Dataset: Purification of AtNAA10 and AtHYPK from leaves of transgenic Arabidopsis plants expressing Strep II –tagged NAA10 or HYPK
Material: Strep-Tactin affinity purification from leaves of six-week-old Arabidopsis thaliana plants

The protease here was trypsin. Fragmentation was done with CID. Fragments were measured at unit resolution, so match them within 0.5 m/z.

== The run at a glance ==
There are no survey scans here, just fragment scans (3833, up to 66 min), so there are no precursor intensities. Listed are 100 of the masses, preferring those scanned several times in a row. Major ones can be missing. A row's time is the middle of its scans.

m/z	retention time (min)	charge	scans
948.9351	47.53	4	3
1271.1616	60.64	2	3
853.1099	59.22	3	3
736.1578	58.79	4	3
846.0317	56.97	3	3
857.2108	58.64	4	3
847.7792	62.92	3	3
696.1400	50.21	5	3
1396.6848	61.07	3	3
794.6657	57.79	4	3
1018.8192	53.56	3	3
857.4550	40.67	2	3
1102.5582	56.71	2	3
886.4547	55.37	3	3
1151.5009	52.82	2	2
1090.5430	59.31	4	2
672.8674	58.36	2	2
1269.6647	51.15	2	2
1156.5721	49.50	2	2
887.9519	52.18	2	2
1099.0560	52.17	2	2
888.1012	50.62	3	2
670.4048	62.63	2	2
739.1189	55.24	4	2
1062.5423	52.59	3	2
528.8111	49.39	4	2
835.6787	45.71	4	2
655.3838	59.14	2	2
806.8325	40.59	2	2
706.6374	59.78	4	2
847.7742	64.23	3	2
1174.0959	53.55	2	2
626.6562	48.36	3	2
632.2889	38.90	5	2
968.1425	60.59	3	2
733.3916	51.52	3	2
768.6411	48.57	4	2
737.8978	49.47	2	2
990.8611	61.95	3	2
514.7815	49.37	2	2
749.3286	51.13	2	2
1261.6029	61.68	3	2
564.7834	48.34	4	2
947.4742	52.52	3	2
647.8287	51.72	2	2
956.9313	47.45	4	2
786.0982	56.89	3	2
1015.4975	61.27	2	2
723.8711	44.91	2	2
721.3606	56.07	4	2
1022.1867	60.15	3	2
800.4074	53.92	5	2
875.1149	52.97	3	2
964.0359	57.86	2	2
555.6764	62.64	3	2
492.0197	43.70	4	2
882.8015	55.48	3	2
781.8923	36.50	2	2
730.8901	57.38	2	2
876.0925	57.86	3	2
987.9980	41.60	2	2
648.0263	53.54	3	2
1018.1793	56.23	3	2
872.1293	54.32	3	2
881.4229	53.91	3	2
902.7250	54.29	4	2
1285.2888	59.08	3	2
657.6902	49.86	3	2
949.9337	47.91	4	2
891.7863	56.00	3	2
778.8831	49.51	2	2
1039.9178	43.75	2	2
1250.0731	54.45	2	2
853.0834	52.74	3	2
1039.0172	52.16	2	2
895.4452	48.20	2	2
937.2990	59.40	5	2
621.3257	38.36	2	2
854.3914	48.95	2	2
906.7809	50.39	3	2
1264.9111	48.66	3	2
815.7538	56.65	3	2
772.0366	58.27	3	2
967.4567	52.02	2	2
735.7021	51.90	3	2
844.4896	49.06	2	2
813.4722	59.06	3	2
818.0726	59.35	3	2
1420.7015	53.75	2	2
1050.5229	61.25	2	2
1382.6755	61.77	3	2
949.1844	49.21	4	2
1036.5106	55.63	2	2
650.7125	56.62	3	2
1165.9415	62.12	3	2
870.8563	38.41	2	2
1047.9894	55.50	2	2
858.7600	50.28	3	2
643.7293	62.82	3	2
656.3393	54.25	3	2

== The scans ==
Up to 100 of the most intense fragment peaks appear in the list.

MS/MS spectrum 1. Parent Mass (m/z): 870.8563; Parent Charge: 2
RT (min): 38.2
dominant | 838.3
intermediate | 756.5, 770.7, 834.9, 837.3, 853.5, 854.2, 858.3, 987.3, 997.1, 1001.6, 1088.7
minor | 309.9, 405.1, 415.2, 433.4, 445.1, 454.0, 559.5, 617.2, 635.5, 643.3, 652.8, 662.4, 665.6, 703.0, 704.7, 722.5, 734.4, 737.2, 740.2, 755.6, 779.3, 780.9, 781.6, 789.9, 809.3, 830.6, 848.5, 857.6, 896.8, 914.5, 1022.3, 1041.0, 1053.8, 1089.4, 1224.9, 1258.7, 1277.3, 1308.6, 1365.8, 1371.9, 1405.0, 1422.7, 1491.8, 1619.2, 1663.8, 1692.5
Fragment assignments: y8 (770.7), y9 (857.6), y10 (914.5), y11 (1001.6), y12 (1088.7), y17++ (755.6), y7-H2O (665.6), b8-H2O (635.5), b9-H2O (722.5), b10-H2O (809.3)
Call: GSSSGGGYSSGSSSYGSGGR
P(correct): 0.99
Could also be: none found

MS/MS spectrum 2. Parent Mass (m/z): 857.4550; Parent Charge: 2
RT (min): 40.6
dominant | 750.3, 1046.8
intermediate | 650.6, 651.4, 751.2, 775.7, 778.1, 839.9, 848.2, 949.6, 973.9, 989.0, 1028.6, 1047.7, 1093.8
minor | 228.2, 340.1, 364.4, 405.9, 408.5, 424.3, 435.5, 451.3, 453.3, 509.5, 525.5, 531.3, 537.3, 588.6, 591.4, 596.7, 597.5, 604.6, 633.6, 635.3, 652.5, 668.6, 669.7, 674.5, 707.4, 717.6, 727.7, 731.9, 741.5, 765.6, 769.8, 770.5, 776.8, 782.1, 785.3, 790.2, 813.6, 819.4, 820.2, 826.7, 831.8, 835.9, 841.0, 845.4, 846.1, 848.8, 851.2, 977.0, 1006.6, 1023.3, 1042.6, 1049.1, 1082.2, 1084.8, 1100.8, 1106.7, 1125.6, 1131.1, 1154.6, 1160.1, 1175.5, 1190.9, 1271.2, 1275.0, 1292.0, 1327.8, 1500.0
Fragment assignments: y4 (525.5), y5 (596.7), y8 (949.6), y9 (1046.8), y13++ (750.3), b6 (668.6), b7 (765.6), b4-NH3 (424.3), b6-H2O (650.6), b6-NH3 (651.4), b10-H2O (1100.8), b14-H2O++ (775.7), b6-NH3 iso1 (652.5), b6 iso1 (669.7), y9 iso1 (1047.7)
Call: SQPQNLPPQQAHQLK
P(correct): 0.98
Could also be: none found

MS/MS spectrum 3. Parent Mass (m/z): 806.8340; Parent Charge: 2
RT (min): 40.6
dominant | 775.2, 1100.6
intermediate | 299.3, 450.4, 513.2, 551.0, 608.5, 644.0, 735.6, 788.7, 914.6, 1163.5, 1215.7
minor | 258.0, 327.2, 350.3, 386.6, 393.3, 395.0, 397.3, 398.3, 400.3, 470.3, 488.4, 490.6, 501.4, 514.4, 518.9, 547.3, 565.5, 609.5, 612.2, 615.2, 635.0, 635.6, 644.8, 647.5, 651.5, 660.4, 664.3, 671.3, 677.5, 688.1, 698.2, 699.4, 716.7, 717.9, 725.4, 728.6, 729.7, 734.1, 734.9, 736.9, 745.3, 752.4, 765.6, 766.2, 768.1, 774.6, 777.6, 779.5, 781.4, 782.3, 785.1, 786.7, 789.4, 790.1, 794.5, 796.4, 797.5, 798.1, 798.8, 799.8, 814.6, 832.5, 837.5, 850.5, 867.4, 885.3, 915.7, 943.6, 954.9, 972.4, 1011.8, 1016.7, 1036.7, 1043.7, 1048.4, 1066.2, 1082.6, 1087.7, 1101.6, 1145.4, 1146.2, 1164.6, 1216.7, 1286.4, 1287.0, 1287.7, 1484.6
Fragment assignments: y3 (450.4), y4 (565.5), y5 (728.6), y7 (914.6), y8 (1043.7), y9 (1100.6), y9++ (551.0), y10 (1215.7), y10++ (608.5), y11++ (644.0), b2 (327.2), b3 (398.3), b4 (513.2), b8 (885.3), b10 (1163.5), y6-H2O (781.4), b7-H2O (796.4), a2 (299.3), parent-H2O++ (798.1), b4 iso1 (514.4), y5 iso1 (729.7), y6-H2O iso1 (782.3), b7-H2O iso1 (797.5), y7 iso1 (915.7), y9 iso1 (1101.6), b10 iso1 (1164.6), y10 iso1 (1216.7)
Call: YYADGEDAYDM[Oxidation]RK
P(correct): 0.99
Could also be: none found

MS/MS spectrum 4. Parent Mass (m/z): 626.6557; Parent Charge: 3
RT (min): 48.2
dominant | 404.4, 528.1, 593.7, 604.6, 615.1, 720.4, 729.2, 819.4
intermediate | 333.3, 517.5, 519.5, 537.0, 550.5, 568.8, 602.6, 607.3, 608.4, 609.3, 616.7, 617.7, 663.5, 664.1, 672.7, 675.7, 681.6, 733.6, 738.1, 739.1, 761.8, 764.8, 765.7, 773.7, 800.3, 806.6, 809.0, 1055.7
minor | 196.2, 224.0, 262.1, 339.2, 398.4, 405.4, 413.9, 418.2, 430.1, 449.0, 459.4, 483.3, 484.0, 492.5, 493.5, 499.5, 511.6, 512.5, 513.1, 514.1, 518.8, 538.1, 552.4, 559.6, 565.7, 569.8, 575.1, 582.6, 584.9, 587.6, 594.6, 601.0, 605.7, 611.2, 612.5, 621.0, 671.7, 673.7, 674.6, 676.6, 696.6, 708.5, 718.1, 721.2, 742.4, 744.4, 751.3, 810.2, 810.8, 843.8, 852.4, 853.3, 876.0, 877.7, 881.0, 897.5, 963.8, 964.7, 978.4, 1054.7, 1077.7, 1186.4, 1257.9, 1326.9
Fragment assignments: y3 (333.3), y4 (404.4), y5 (517.5), y6 (604.6), y7 (675.7), y8 (806.6), y9 (877.7), y10 (964.7), y13++ (674.6), y14++ (718.1), y15++ (761.8), y16++ (819.4), b10++ (537.0), b11++ (602.6), b13++ (681.6), b14++ (738.1), b15++ (773.7), b16++ (809.0), b10-H2O++ (528.1), b11-H2O++ (593.7), b13-H2O++ (672.7), b14-H2O++ (729.2), b15-H2O++ (764.8), b16-H2O++ (800.3), y4 iso1 (405.4), y6 iso1 (605.7), y7 iso1 (676.6)
Call: QLDSSRVQSAMASIAASR
P(correct): 0.99
Could also be: none found

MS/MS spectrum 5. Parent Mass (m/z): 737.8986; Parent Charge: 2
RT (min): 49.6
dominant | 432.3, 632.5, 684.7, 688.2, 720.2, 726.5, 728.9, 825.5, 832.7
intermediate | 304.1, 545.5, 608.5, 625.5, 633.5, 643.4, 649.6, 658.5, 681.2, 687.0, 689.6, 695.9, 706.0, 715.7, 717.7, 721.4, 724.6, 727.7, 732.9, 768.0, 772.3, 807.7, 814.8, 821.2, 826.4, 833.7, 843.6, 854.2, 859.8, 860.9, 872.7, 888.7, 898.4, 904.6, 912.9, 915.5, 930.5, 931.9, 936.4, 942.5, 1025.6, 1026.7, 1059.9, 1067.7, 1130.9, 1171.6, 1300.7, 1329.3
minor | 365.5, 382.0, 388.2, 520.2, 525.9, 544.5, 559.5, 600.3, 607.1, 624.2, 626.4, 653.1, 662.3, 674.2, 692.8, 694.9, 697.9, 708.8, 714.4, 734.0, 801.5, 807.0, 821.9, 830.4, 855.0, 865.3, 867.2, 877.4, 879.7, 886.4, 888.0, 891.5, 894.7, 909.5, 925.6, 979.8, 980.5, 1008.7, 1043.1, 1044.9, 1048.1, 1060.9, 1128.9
Fragment assignments: y3 (432.3), y4 (545.5), y5 (632.5), y7 (832.7), y8 (931.9), y9 (1059.9), y10 (1130.9), b6 (544.5), b7 (643.4), b9 (843.6), b10 (930.5), b13 (1300.7), b7-H2O (625.5), b8-H2O (724.6), parent-H2O++ (728.9), y5 iso1 (633.5), y7 iso1 (833.7), y9 iso1 (1060.9)
Call: ASSVAQVVTSLQER
P(correct): 0.99
Could also be: none found

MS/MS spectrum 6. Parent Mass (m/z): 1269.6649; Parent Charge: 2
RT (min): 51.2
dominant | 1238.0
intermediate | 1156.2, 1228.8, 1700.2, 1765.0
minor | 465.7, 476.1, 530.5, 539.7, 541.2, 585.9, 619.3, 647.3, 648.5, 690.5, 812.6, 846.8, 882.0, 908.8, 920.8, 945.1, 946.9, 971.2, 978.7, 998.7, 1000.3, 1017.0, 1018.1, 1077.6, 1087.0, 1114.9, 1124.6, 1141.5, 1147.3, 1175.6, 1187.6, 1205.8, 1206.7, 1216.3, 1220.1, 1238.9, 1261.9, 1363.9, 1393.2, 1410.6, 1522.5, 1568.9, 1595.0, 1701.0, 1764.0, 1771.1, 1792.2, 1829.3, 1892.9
Fragment assignments: y4 (476.1), y6 (690.5), y23++ (1220.1), b6 (647.3), b11 (1175.6), a6 (619.3)
Call: VETGM[Oxidation]IKPGM[Oxidation]VVTFAPTGLTTEVK
P(correct): 0.90
Could also be: none found

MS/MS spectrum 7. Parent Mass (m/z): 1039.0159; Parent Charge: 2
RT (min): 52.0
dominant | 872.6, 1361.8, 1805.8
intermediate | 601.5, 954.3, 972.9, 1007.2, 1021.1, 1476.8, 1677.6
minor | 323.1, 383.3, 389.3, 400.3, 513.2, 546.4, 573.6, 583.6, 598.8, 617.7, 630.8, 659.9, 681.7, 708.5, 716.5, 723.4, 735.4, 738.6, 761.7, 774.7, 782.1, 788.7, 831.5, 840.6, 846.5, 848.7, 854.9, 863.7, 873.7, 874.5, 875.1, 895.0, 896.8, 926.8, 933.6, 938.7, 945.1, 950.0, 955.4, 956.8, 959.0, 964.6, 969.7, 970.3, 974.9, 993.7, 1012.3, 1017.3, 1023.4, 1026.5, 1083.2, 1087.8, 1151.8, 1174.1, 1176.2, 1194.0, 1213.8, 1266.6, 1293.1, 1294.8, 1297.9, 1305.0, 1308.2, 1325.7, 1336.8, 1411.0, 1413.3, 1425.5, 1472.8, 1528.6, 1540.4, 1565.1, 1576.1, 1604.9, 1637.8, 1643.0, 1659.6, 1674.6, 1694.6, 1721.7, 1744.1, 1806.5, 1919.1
Fragment assignments: y3 (400.3), y6 (761.7), y7 (848.7), y10 (1151.8), y12 (1361.8), y13 (1476.8), y14 (1576.1), y14++ (788.7), y16 (1744.1), y16++ (872.6), y17++ (954.3), b6 (601.5), b7 (716.5), b16 (1677.6), b17 (1805.8), y3-NH3 (383.3), b6-H2O (583.6)
Call: GIYPAVDPLDSTSTM[Oxidation]LQPR
P(correct): 0.99
Could also be: none found

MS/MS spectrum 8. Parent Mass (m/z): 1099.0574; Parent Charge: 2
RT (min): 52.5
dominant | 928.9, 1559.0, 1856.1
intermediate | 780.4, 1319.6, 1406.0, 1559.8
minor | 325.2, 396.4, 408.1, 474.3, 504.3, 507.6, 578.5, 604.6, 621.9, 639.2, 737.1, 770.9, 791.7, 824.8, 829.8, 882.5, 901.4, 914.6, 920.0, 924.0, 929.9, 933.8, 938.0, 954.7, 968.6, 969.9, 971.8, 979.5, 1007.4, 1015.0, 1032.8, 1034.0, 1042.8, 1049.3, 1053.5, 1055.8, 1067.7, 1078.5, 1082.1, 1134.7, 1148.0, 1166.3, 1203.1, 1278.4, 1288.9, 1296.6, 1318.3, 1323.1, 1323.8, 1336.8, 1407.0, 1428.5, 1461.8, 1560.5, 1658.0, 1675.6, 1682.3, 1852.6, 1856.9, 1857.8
Fragment assignments: y7 (791.7), y9 (1032.8), y15 (1559.0), y15++ (780.4), y16 (1658.0), y16++ (829.8), y18 (1856.1), y18++ (928.9), b4-NH3 (325.2), y18 iso1 (1856.9)
Call: NAGVPTVPGSDGLLQSTEEAVR
P(correct): 0.90
Could also be: none found

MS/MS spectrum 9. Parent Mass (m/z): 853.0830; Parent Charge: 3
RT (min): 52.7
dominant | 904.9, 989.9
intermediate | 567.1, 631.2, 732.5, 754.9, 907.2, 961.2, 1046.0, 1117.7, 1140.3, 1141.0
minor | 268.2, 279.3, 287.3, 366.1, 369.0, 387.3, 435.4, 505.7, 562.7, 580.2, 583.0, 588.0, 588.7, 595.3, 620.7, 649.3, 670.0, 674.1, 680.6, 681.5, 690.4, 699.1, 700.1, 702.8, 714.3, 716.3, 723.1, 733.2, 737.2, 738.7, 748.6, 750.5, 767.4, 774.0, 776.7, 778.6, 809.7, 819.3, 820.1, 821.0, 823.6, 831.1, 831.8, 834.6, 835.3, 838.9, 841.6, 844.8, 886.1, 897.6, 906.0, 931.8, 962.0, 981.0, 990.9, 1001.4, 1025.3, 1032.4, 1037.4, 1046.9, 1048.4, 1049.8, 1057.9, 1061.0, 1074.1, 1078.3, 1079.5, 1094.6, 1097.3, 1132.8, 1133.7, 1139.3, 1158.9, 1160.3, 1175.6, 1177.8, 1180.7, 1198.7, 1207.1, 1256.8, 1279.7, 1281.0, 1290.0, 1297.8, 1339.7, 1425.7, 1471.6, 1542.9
Fragment assignments: y8 (776.7), y12 (1132.8), y12++ (567.1), y13++ (631.2), y14++ (680.6), y17++ (831.1), y18++ (904.9), y19++ (961.2), y20++ (989.9), y21++ (1046.0), y23++ (1140.3), b5 (580.2), b7 (750.5), b8 (897.6), b11 (1198.7), b13 (1425.7), b23++ (1177.8), b7-H2O (732.5), b11-H2O (1180.7), b12-H2O (1279.7), y12 iso1 (1133.7)
Call: YDSTLGIFDADVKPSGDSALSVDGK
P(correct): 0.99
Could also be: none found

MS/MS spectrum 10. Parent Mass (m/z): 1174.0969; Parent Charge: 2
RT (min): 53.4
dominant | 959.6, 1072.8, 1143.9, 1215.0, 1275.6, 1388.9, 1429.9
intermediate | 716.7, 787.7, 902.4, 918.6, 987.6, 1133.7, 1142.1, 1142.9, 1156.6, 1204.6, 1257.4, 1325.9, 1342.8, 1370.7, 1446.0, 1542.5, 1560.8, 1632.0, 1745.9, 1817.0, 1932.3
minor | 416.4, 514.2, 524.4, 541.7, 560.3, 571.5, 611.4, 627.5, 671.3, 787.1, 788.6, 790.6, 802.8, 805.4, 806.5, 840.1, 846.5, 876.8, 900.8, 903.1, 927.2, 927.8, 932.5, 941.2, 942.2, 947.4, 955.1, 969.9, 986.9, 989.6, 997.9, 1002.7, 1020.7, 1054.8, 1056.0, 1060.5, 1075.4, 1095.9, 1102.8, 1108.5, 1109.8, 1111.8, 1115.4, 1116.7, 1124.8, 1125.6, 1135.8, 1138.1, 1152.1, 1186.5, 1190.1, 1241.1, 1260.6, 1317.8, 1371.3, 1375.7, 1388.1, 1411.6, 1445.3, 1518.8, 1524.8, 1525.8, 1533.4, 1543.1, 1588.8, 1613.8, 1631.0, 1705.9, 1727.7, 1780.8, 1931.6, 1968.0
Fragment assignments: y4 (416.4), y7 (716.7), y9 (902.4), y10 (959.6), y11 (1072.8), y12 (1143.9), y13 (1215.0), y14 (1342.8), y15 (1429.9), y17 (1705.9), y22++ (1124.8), b8 (918.6), b10 (1133.7), b11 (1204.6), b12 (1275.6), b13 (1388.9), b14 (1446.0), b15 (1560.8), b16 (1632.0), b17 (1745.9), b18 (1817.0), b19 (1932.3), y11-H2O (1054.8), y16-H2O (1524.8), b5-NH3 (524.4), b9-H2O (987.6), b10-NH3 (1116.7), b16-H2O (1613.8), y8 or b7-H2O (787.7), y11-H2O iso1 (1056.0)
Call: VQLAETYLSQAALGDANADAIGR
P(correct): 0.99
Could also be: none found

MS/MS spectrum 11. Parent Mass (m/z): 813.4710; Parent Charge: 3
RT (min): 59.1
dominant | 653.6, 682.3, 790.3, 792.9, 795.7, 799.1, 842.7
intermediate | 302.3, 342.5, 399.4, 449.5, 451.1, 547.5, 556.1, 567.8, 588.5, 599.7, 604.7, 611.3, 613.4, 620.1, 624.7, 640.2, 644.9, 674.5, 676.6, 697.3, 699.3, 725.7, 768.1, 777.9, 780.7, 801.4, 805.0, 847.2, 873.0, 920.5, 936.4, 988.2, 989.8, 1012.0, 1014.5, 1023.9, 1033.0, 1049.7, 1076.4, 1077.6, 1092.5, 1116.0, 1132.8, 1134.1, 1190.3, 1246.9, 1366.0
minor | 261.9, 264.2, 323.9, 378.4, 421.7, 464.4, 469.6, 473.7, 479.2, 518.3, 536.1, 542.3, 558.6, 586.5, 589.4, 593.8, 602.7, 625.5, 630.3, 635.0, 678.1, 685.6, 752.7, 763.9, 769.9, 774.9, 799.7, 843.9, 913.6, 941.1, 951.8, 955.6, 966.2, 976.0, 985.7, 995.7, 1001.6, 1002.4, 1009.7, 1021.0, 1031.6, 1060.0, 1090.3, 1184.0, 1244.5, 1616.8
Fragment assignments: y7 (842.7), y8 (989.8), y10 (1134.1), y10++ (567.8), y11 (1246.9), y12++ (674.5), b4 (469.6), b7 (792.9), b12++ (653.6), b13++ (682.3), b15++ (799.1), b19++ (1012.0), b20++ (1076.4), b21++ (1132.8), y5-H2O (599.7), b7-H2O (774.9), b15-H2O++ (790.3)
Call: KLNLPILPTTTIGSFPQTVELR
P(correct): 0.99
Could also be: none found

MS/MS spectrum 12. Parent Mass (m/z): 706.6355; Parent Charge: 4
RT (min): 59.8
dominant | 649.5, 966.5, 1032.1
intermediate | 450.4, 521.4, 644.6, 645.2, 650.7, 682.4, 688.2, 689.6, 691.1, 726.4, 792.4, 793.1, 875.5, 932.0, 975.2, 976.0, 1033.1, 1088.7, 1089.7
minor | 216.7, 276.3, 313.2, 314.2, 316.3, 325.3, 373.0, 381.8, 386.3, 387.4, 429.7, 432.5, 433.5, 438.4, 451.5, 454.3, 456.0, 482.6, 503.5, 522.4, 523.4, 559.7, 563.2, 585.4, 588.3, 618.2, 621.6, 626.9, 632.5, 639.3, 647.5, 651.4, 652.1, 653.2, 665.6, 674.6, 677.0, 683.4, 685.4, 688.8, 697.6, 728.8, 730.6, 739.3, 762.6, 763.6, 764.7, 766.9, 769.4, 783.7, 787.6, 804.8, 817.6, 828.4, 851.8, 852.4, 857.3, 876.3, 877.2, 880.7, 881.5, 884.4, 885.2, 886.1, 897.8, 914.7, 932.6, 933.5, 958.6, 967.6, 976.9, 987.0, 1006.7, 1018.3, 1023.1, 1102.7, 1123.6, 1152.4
Fragment assignments: y3 (450.4), y4 (521.4), y5 (649.5), y5++ (325.3), y14++ (851.8), b16++ (932.0), b17++ (975.2), b18+++ (688.2), b20++ (1152.4), b21+++ (792.4), y7 or b15++ (875.5), b17-H2O++ or b17-NH3++ (966.5), y3 iso1 (451.5), y4 iso1 (522.4), y5 iso1 (650.7)
Call: NALRIDPDNLEILRDLSLLQAQM[Oxidation]R
P(correct): 0.90
Could also be: none found

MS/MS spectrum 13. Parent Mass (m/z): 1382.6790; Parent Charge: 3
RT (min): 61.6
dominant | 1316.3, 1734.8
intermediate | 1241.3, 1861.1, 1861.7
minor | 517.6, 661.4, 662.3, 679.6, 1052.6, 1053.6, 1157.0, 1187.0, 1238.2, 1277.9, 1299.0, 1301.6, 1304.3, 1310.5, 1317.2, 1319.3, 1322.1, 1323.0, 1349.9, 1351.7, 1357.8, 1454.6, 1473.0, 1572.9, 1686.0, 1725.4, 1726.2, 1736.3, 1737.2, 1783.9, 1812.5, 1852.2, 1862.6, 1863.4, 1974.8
Fragment assignments: y33++ (1734.8), y34++ (1783.9), y36++ (1861.1), y36+++ (1241.3), y38+++ (1316.3), b7 (679.6), y33-H2O++ (1725.4), b7-H2O (661.4)
Call: VTPQPGVPPEEAGAAVAAESSTGTWTTVWTDGLTSLDRYK
P(correct): 0.60
Could also be: other (0.40)

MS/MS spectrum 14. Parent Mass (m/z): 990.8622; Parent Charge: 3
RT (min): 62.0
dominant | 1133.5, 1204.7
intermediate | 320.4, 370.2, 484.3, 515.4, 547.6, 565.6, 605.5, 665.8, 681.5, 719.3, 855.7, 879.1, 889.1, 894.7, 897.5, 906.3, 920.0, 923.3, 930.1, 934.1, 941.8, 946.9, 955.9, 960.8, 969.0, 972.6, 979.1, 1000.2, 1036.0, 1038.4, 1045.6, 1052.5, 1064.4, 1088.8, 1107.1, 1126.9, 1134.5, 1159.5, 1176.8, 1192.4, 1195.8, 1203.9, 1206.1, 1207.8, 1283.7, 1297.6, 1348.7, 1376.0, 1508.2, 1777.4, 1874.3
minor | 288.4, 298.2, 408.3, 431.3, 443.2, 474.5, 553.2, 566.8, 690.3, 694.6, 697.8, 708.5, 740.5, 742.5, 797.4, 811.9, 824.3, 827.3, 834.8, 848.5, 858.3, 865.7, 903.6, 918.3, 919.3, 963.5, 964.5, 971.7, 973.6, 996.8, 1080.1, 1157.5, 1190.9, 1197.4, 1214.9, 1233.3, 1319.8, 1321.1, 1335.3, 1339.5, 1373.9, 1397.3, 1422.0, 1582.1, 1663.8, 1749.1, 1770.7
Fragment assignments: y2 (288.4), y8 (1036.0), y9 (1107.1), y15 (1777.4), y16++ (946.9), y19++ (1133.5), y23++ (1348.7), y24++ (1422.0), y4-NH3 (547.6), y16-H2O (1874.3), y23-H2O++ (1339.5), y20++ or b10-H2O (1176.8)
Call: KFETLSYLPDLTDVELAKEVDYLLR
P(correct): 0.99
Could also be: none found

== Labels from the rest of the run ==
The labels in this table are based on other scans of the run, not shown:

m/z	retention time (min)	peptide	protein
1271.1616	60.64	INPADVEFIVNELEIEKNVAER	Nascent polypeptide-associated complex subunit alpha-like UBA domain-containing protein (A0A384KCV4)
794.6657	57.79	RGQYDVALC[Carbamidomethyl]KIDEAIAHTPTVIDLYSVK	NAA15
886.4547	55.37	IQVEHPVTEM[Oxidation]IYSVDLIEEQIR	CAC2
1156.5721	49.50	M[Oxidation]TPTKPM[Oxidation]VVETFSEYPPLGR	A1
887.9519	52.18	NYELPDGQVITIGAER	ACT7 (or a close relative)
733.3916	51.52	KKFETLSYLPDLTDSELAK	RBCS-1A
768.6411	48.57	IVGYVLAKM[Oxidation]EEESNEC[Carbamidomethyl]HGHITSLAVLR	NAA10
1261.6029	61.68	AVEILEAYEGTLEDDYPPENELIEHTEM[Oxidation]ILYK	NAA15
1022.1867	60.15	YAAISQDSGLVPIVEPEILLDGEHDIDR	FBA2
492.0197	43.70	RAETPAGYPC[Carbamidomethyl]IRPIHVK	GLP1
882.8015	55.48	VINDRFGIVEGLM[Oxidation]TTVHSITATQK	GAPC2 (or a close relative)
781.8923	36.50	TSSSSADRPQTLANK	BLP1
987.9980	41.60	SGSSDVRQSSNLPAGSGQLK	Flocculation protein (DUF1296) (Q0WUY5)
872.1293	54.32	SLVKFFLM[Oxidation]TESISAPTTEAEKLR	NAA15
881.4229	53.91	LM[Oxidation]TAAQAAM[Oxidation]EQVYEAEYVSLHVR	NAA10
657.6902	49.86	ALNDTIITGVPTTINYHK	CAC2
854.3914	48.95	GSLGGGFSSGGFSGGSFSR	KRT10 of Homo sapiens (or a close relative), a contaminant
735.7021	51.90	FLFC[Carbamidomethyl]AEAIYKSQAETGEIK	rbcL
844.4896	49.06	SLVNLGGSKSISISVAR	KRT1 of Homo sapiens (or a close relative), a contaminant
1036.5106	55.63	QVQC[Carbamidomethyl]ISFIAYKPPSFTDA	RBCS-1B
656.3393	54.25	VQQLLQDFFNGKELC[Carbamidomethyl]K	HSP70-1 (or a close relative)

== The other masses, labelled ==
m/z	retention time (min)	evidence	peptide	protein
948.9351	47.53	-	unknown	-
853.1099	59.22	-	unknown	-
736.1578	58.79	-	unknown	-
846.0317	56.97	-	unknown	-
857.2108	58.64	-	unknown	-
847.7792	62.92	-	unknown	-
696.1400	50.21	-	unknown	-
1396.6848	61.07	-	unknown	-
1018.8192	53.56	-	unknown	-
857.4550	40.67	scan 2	SQPQNLPPQQAHQLK	PB1 domain-containing protein (A0A654EQW2)
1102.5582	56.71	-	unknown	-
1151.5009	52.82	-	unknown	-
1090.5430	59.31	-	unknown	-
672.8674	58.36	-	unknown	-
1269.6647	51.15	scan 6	VETGM[Oxidation]IKPGM[Oxidation]VVTFAPTGLTTEVK	A1
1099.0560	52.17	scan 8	NAGVPTVPGSDGLLQSTEEAVR	CAC2
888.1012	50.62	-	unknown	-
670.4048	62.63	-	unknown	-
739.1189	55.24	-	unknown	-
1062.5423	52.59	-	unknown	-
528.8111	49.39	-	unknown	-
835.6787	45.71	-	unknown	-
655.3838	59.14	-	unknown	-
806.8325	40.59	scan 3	YYADGEDAYDM[Oxidation]RK	NAA10
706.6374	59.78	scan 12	NALRIDPDNLEILRDLSLLQAQM[Oxidation]R	NAA15
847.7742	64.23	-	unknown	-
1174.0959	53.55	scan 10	VQLAETYLSQAALGDANADAIGR	RCA
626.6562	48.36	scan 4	QLDSSRVQSAMASIAASR	Nascent polypeptide-associated complex subunit alpha-like UBA domain-containing protein (A0A384KCV4)
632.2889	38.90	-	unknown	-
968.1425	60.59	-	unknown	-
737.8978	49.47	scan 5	ASSVAQVVTSLQER	atpA
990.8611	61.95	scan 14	KFETLSYLPDLTDVELAKEVDYLLR	RBCS-1B
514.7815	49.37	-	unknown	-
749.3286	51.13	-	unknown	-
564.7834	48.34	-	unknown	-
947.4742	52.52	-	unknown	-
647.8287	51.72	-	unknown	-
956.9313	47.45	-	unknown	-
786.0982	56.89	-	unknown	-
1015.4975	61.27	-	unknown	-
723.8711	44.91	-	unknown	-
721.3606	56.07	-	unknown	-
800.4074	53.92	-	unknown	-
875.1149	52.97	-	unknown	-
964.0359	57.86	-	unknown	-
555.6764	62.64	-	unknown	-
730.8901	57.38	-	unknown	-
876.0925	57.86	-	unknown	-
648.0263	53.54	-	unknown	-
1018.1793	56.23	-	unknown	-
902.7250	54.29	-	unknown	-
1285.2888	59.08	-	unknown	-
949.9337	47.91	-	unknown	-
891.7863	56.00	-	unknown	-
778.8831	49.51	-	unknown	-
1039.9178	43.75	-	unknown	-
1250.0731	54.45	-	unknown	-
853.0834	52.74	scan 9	YDSTLGIFDADVKPSGDSALSVDGK	GAPA2
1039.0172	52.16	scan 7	GIYPAVDPLDSTSTM[Oxidation]LQPR	atpB
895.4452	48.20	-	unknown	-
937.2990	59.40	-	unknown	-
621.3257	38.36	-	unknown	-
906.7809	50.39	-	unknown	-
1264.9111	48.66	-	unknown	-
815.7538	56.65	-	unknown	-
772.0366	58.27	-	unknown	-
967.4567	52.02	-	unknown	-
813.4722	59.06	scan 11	KLNLPILPTTTIGSFPQTVELR	MS1 (or a close relative)
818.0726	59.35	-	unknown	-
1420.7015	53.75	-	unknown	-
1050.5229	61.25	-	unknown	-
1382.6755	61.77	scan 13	VTPQPGVPPEEAGAAVAAESSTGTWTTVWTDGLTSLDRYK (uncertain)	rbcL, if the peptide is right
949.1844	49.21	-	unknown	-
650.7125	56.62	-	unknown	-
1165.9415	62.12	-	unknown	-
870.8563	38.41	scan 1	GSSSGGGYSSGSSSYGSGGR	KRT2 of Homo sapiens (or a close relative), a contaminant
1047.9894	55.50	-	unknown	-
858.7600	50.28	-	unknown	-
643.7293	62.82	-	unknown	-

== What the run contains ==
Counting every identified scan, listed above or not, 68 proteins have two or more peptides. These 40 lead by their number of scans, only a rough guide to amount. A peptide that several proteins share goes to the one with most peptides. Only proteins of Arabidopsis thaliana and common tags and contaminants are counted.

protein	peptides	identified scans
N-terminal acetyltransferase A complex auxiliary subunit NAA15 (NAA15, Q8VZM1)	85	150
Ribulose bisphosphate carboxylase large chain (rbcL, O03042)	47	92
Biotin carboxylase, chloroplastic (CAC2, O04983)	34	56
Keratin, type II cytoskeletal 1 (KRT1, P04264, Homo sapiens), a common contaminant	23	36
Nascent polypeptide-associated complex subunit alpha-like UBA domain-containing protein (At3g06610, A0A384KCV4)	13	28
Polyadenylate-binding protein RBP47A (RBP47A, F4I3B3)	13	27
Keratin, type II cytoskeletal 2 epidermal (KRT2, P35908, Homo sapiens), a common contaminant	22	24
N-terminal acetyltransferase A complex catalytic subunit NAA10 (NAA10, Q9FKI4)	11	23
ATP synthase subunit alpha, chloroplastic (atpA, P56757)	16	21
Keratin, type I cytoskeletal 10 (KRT10, P13645, Homo sapiens), a common contaminant	16	21
Flocculation protein (DUF1296) (At3g07660, Q0WUY5)	14	21
ATP synthase subunit beta, chloroplastic (atpB, P19366)	17	20
Biotin carboxyl carrier protein of acetyl-CoA carboxylase 1, chloroplastic (BCCP1, Q42533)	12	20
Ribulose bisphosphate carboxylase/oxygenase activase, chloroplastic (RCA, P10896)	13	19
Keratin, type I cytoskeletal 9 (KRT9, P35527, Homo sapiens), a common contaminant	13	18
Heat shock 70 kDa protein 1 (HSP70-1, P22953) (or a close relative)	13	14
Elongation factor 1-alpha 1 (A1, P0DH99)	11	14
Ribulose bisphosphate carboxylase small subunit 2B, chloroplastic (RBCS-2B, P10797) (or a close relative)	11	14
Ribulose bisphosphate carboxylase small subunit 1A, chloroplastic (RBCS-1A, P10795)	7	14
Beta carbonic anhydrase 2, chloroplastic (BCA2, P42737)	11	13
Fructose-bisphosphate aldolase 2, chloroplastic (FBA2, Q944G9)	10	13
AT3g56130/F18O21_90 (BLP3, Q93W03)	9	13
Glyceraldehyde-3-phosphate dehydrogenase GAPA1, chloroplastic (GAPA1, P25856)	10	12
Glyceraldehyde-3-phosphate dehydrogenase GAPB, chloroplastic (GAPB, P25857)	9	12
Actin-7 (ACT7, P53492)	8	11
Glyceraldehyde-3-phosphate dehydrogenase GAPC2, cytosolic (GAPC2, Q9FX54)	8	10
Heat shock 70 kDa protein 6, chloroplastic (HSP70-6, Q9STW6)	9	9
Is a member of the PF|00364 Biotin-requiring enzymes family (BLP1, Q8VZ68)	6	7
Serine hydroxymethyltransferase 1, mitochondrial (SHM1, Q9SZJ5)	6	6
Elongation factor Tu, chloroplastic (TUFA, P17745)	4	6
Catalase-2 (CAT2, P25819) (or a close relative)	5	5
Probable elongation factor 1-gamma 2 (At1g57720, Q9FVT2)	5	5
PB1 domain-containing protein (AN1_LOCUS7164, A0A654EQW2)	5	5
Chaperonin 60 subunit beta 1, chloroplastic (CPN60B1, P21240) (or a close relative)	4	5
Beta carbonic anhydrase 1, chloroplastic (BCA1, P27140)	4	5
Germin-like protein subfamily 3 member 1 (GLP1, P94040)	4	5
Ribulose bisphosphate carboxylase small subunit 1B, chloroplastic (RBCS-1B, P10796)	4	5
Transketolase-1, chloroplastic (TKL-1, Q8RWV0)	3	5
Streptavidin (P22629, Streptomyces avidinii), a common contaminant	3	5
Glutamine synthetase, chloroplastic/mitochondrial (GLN2, Q43127)	4	4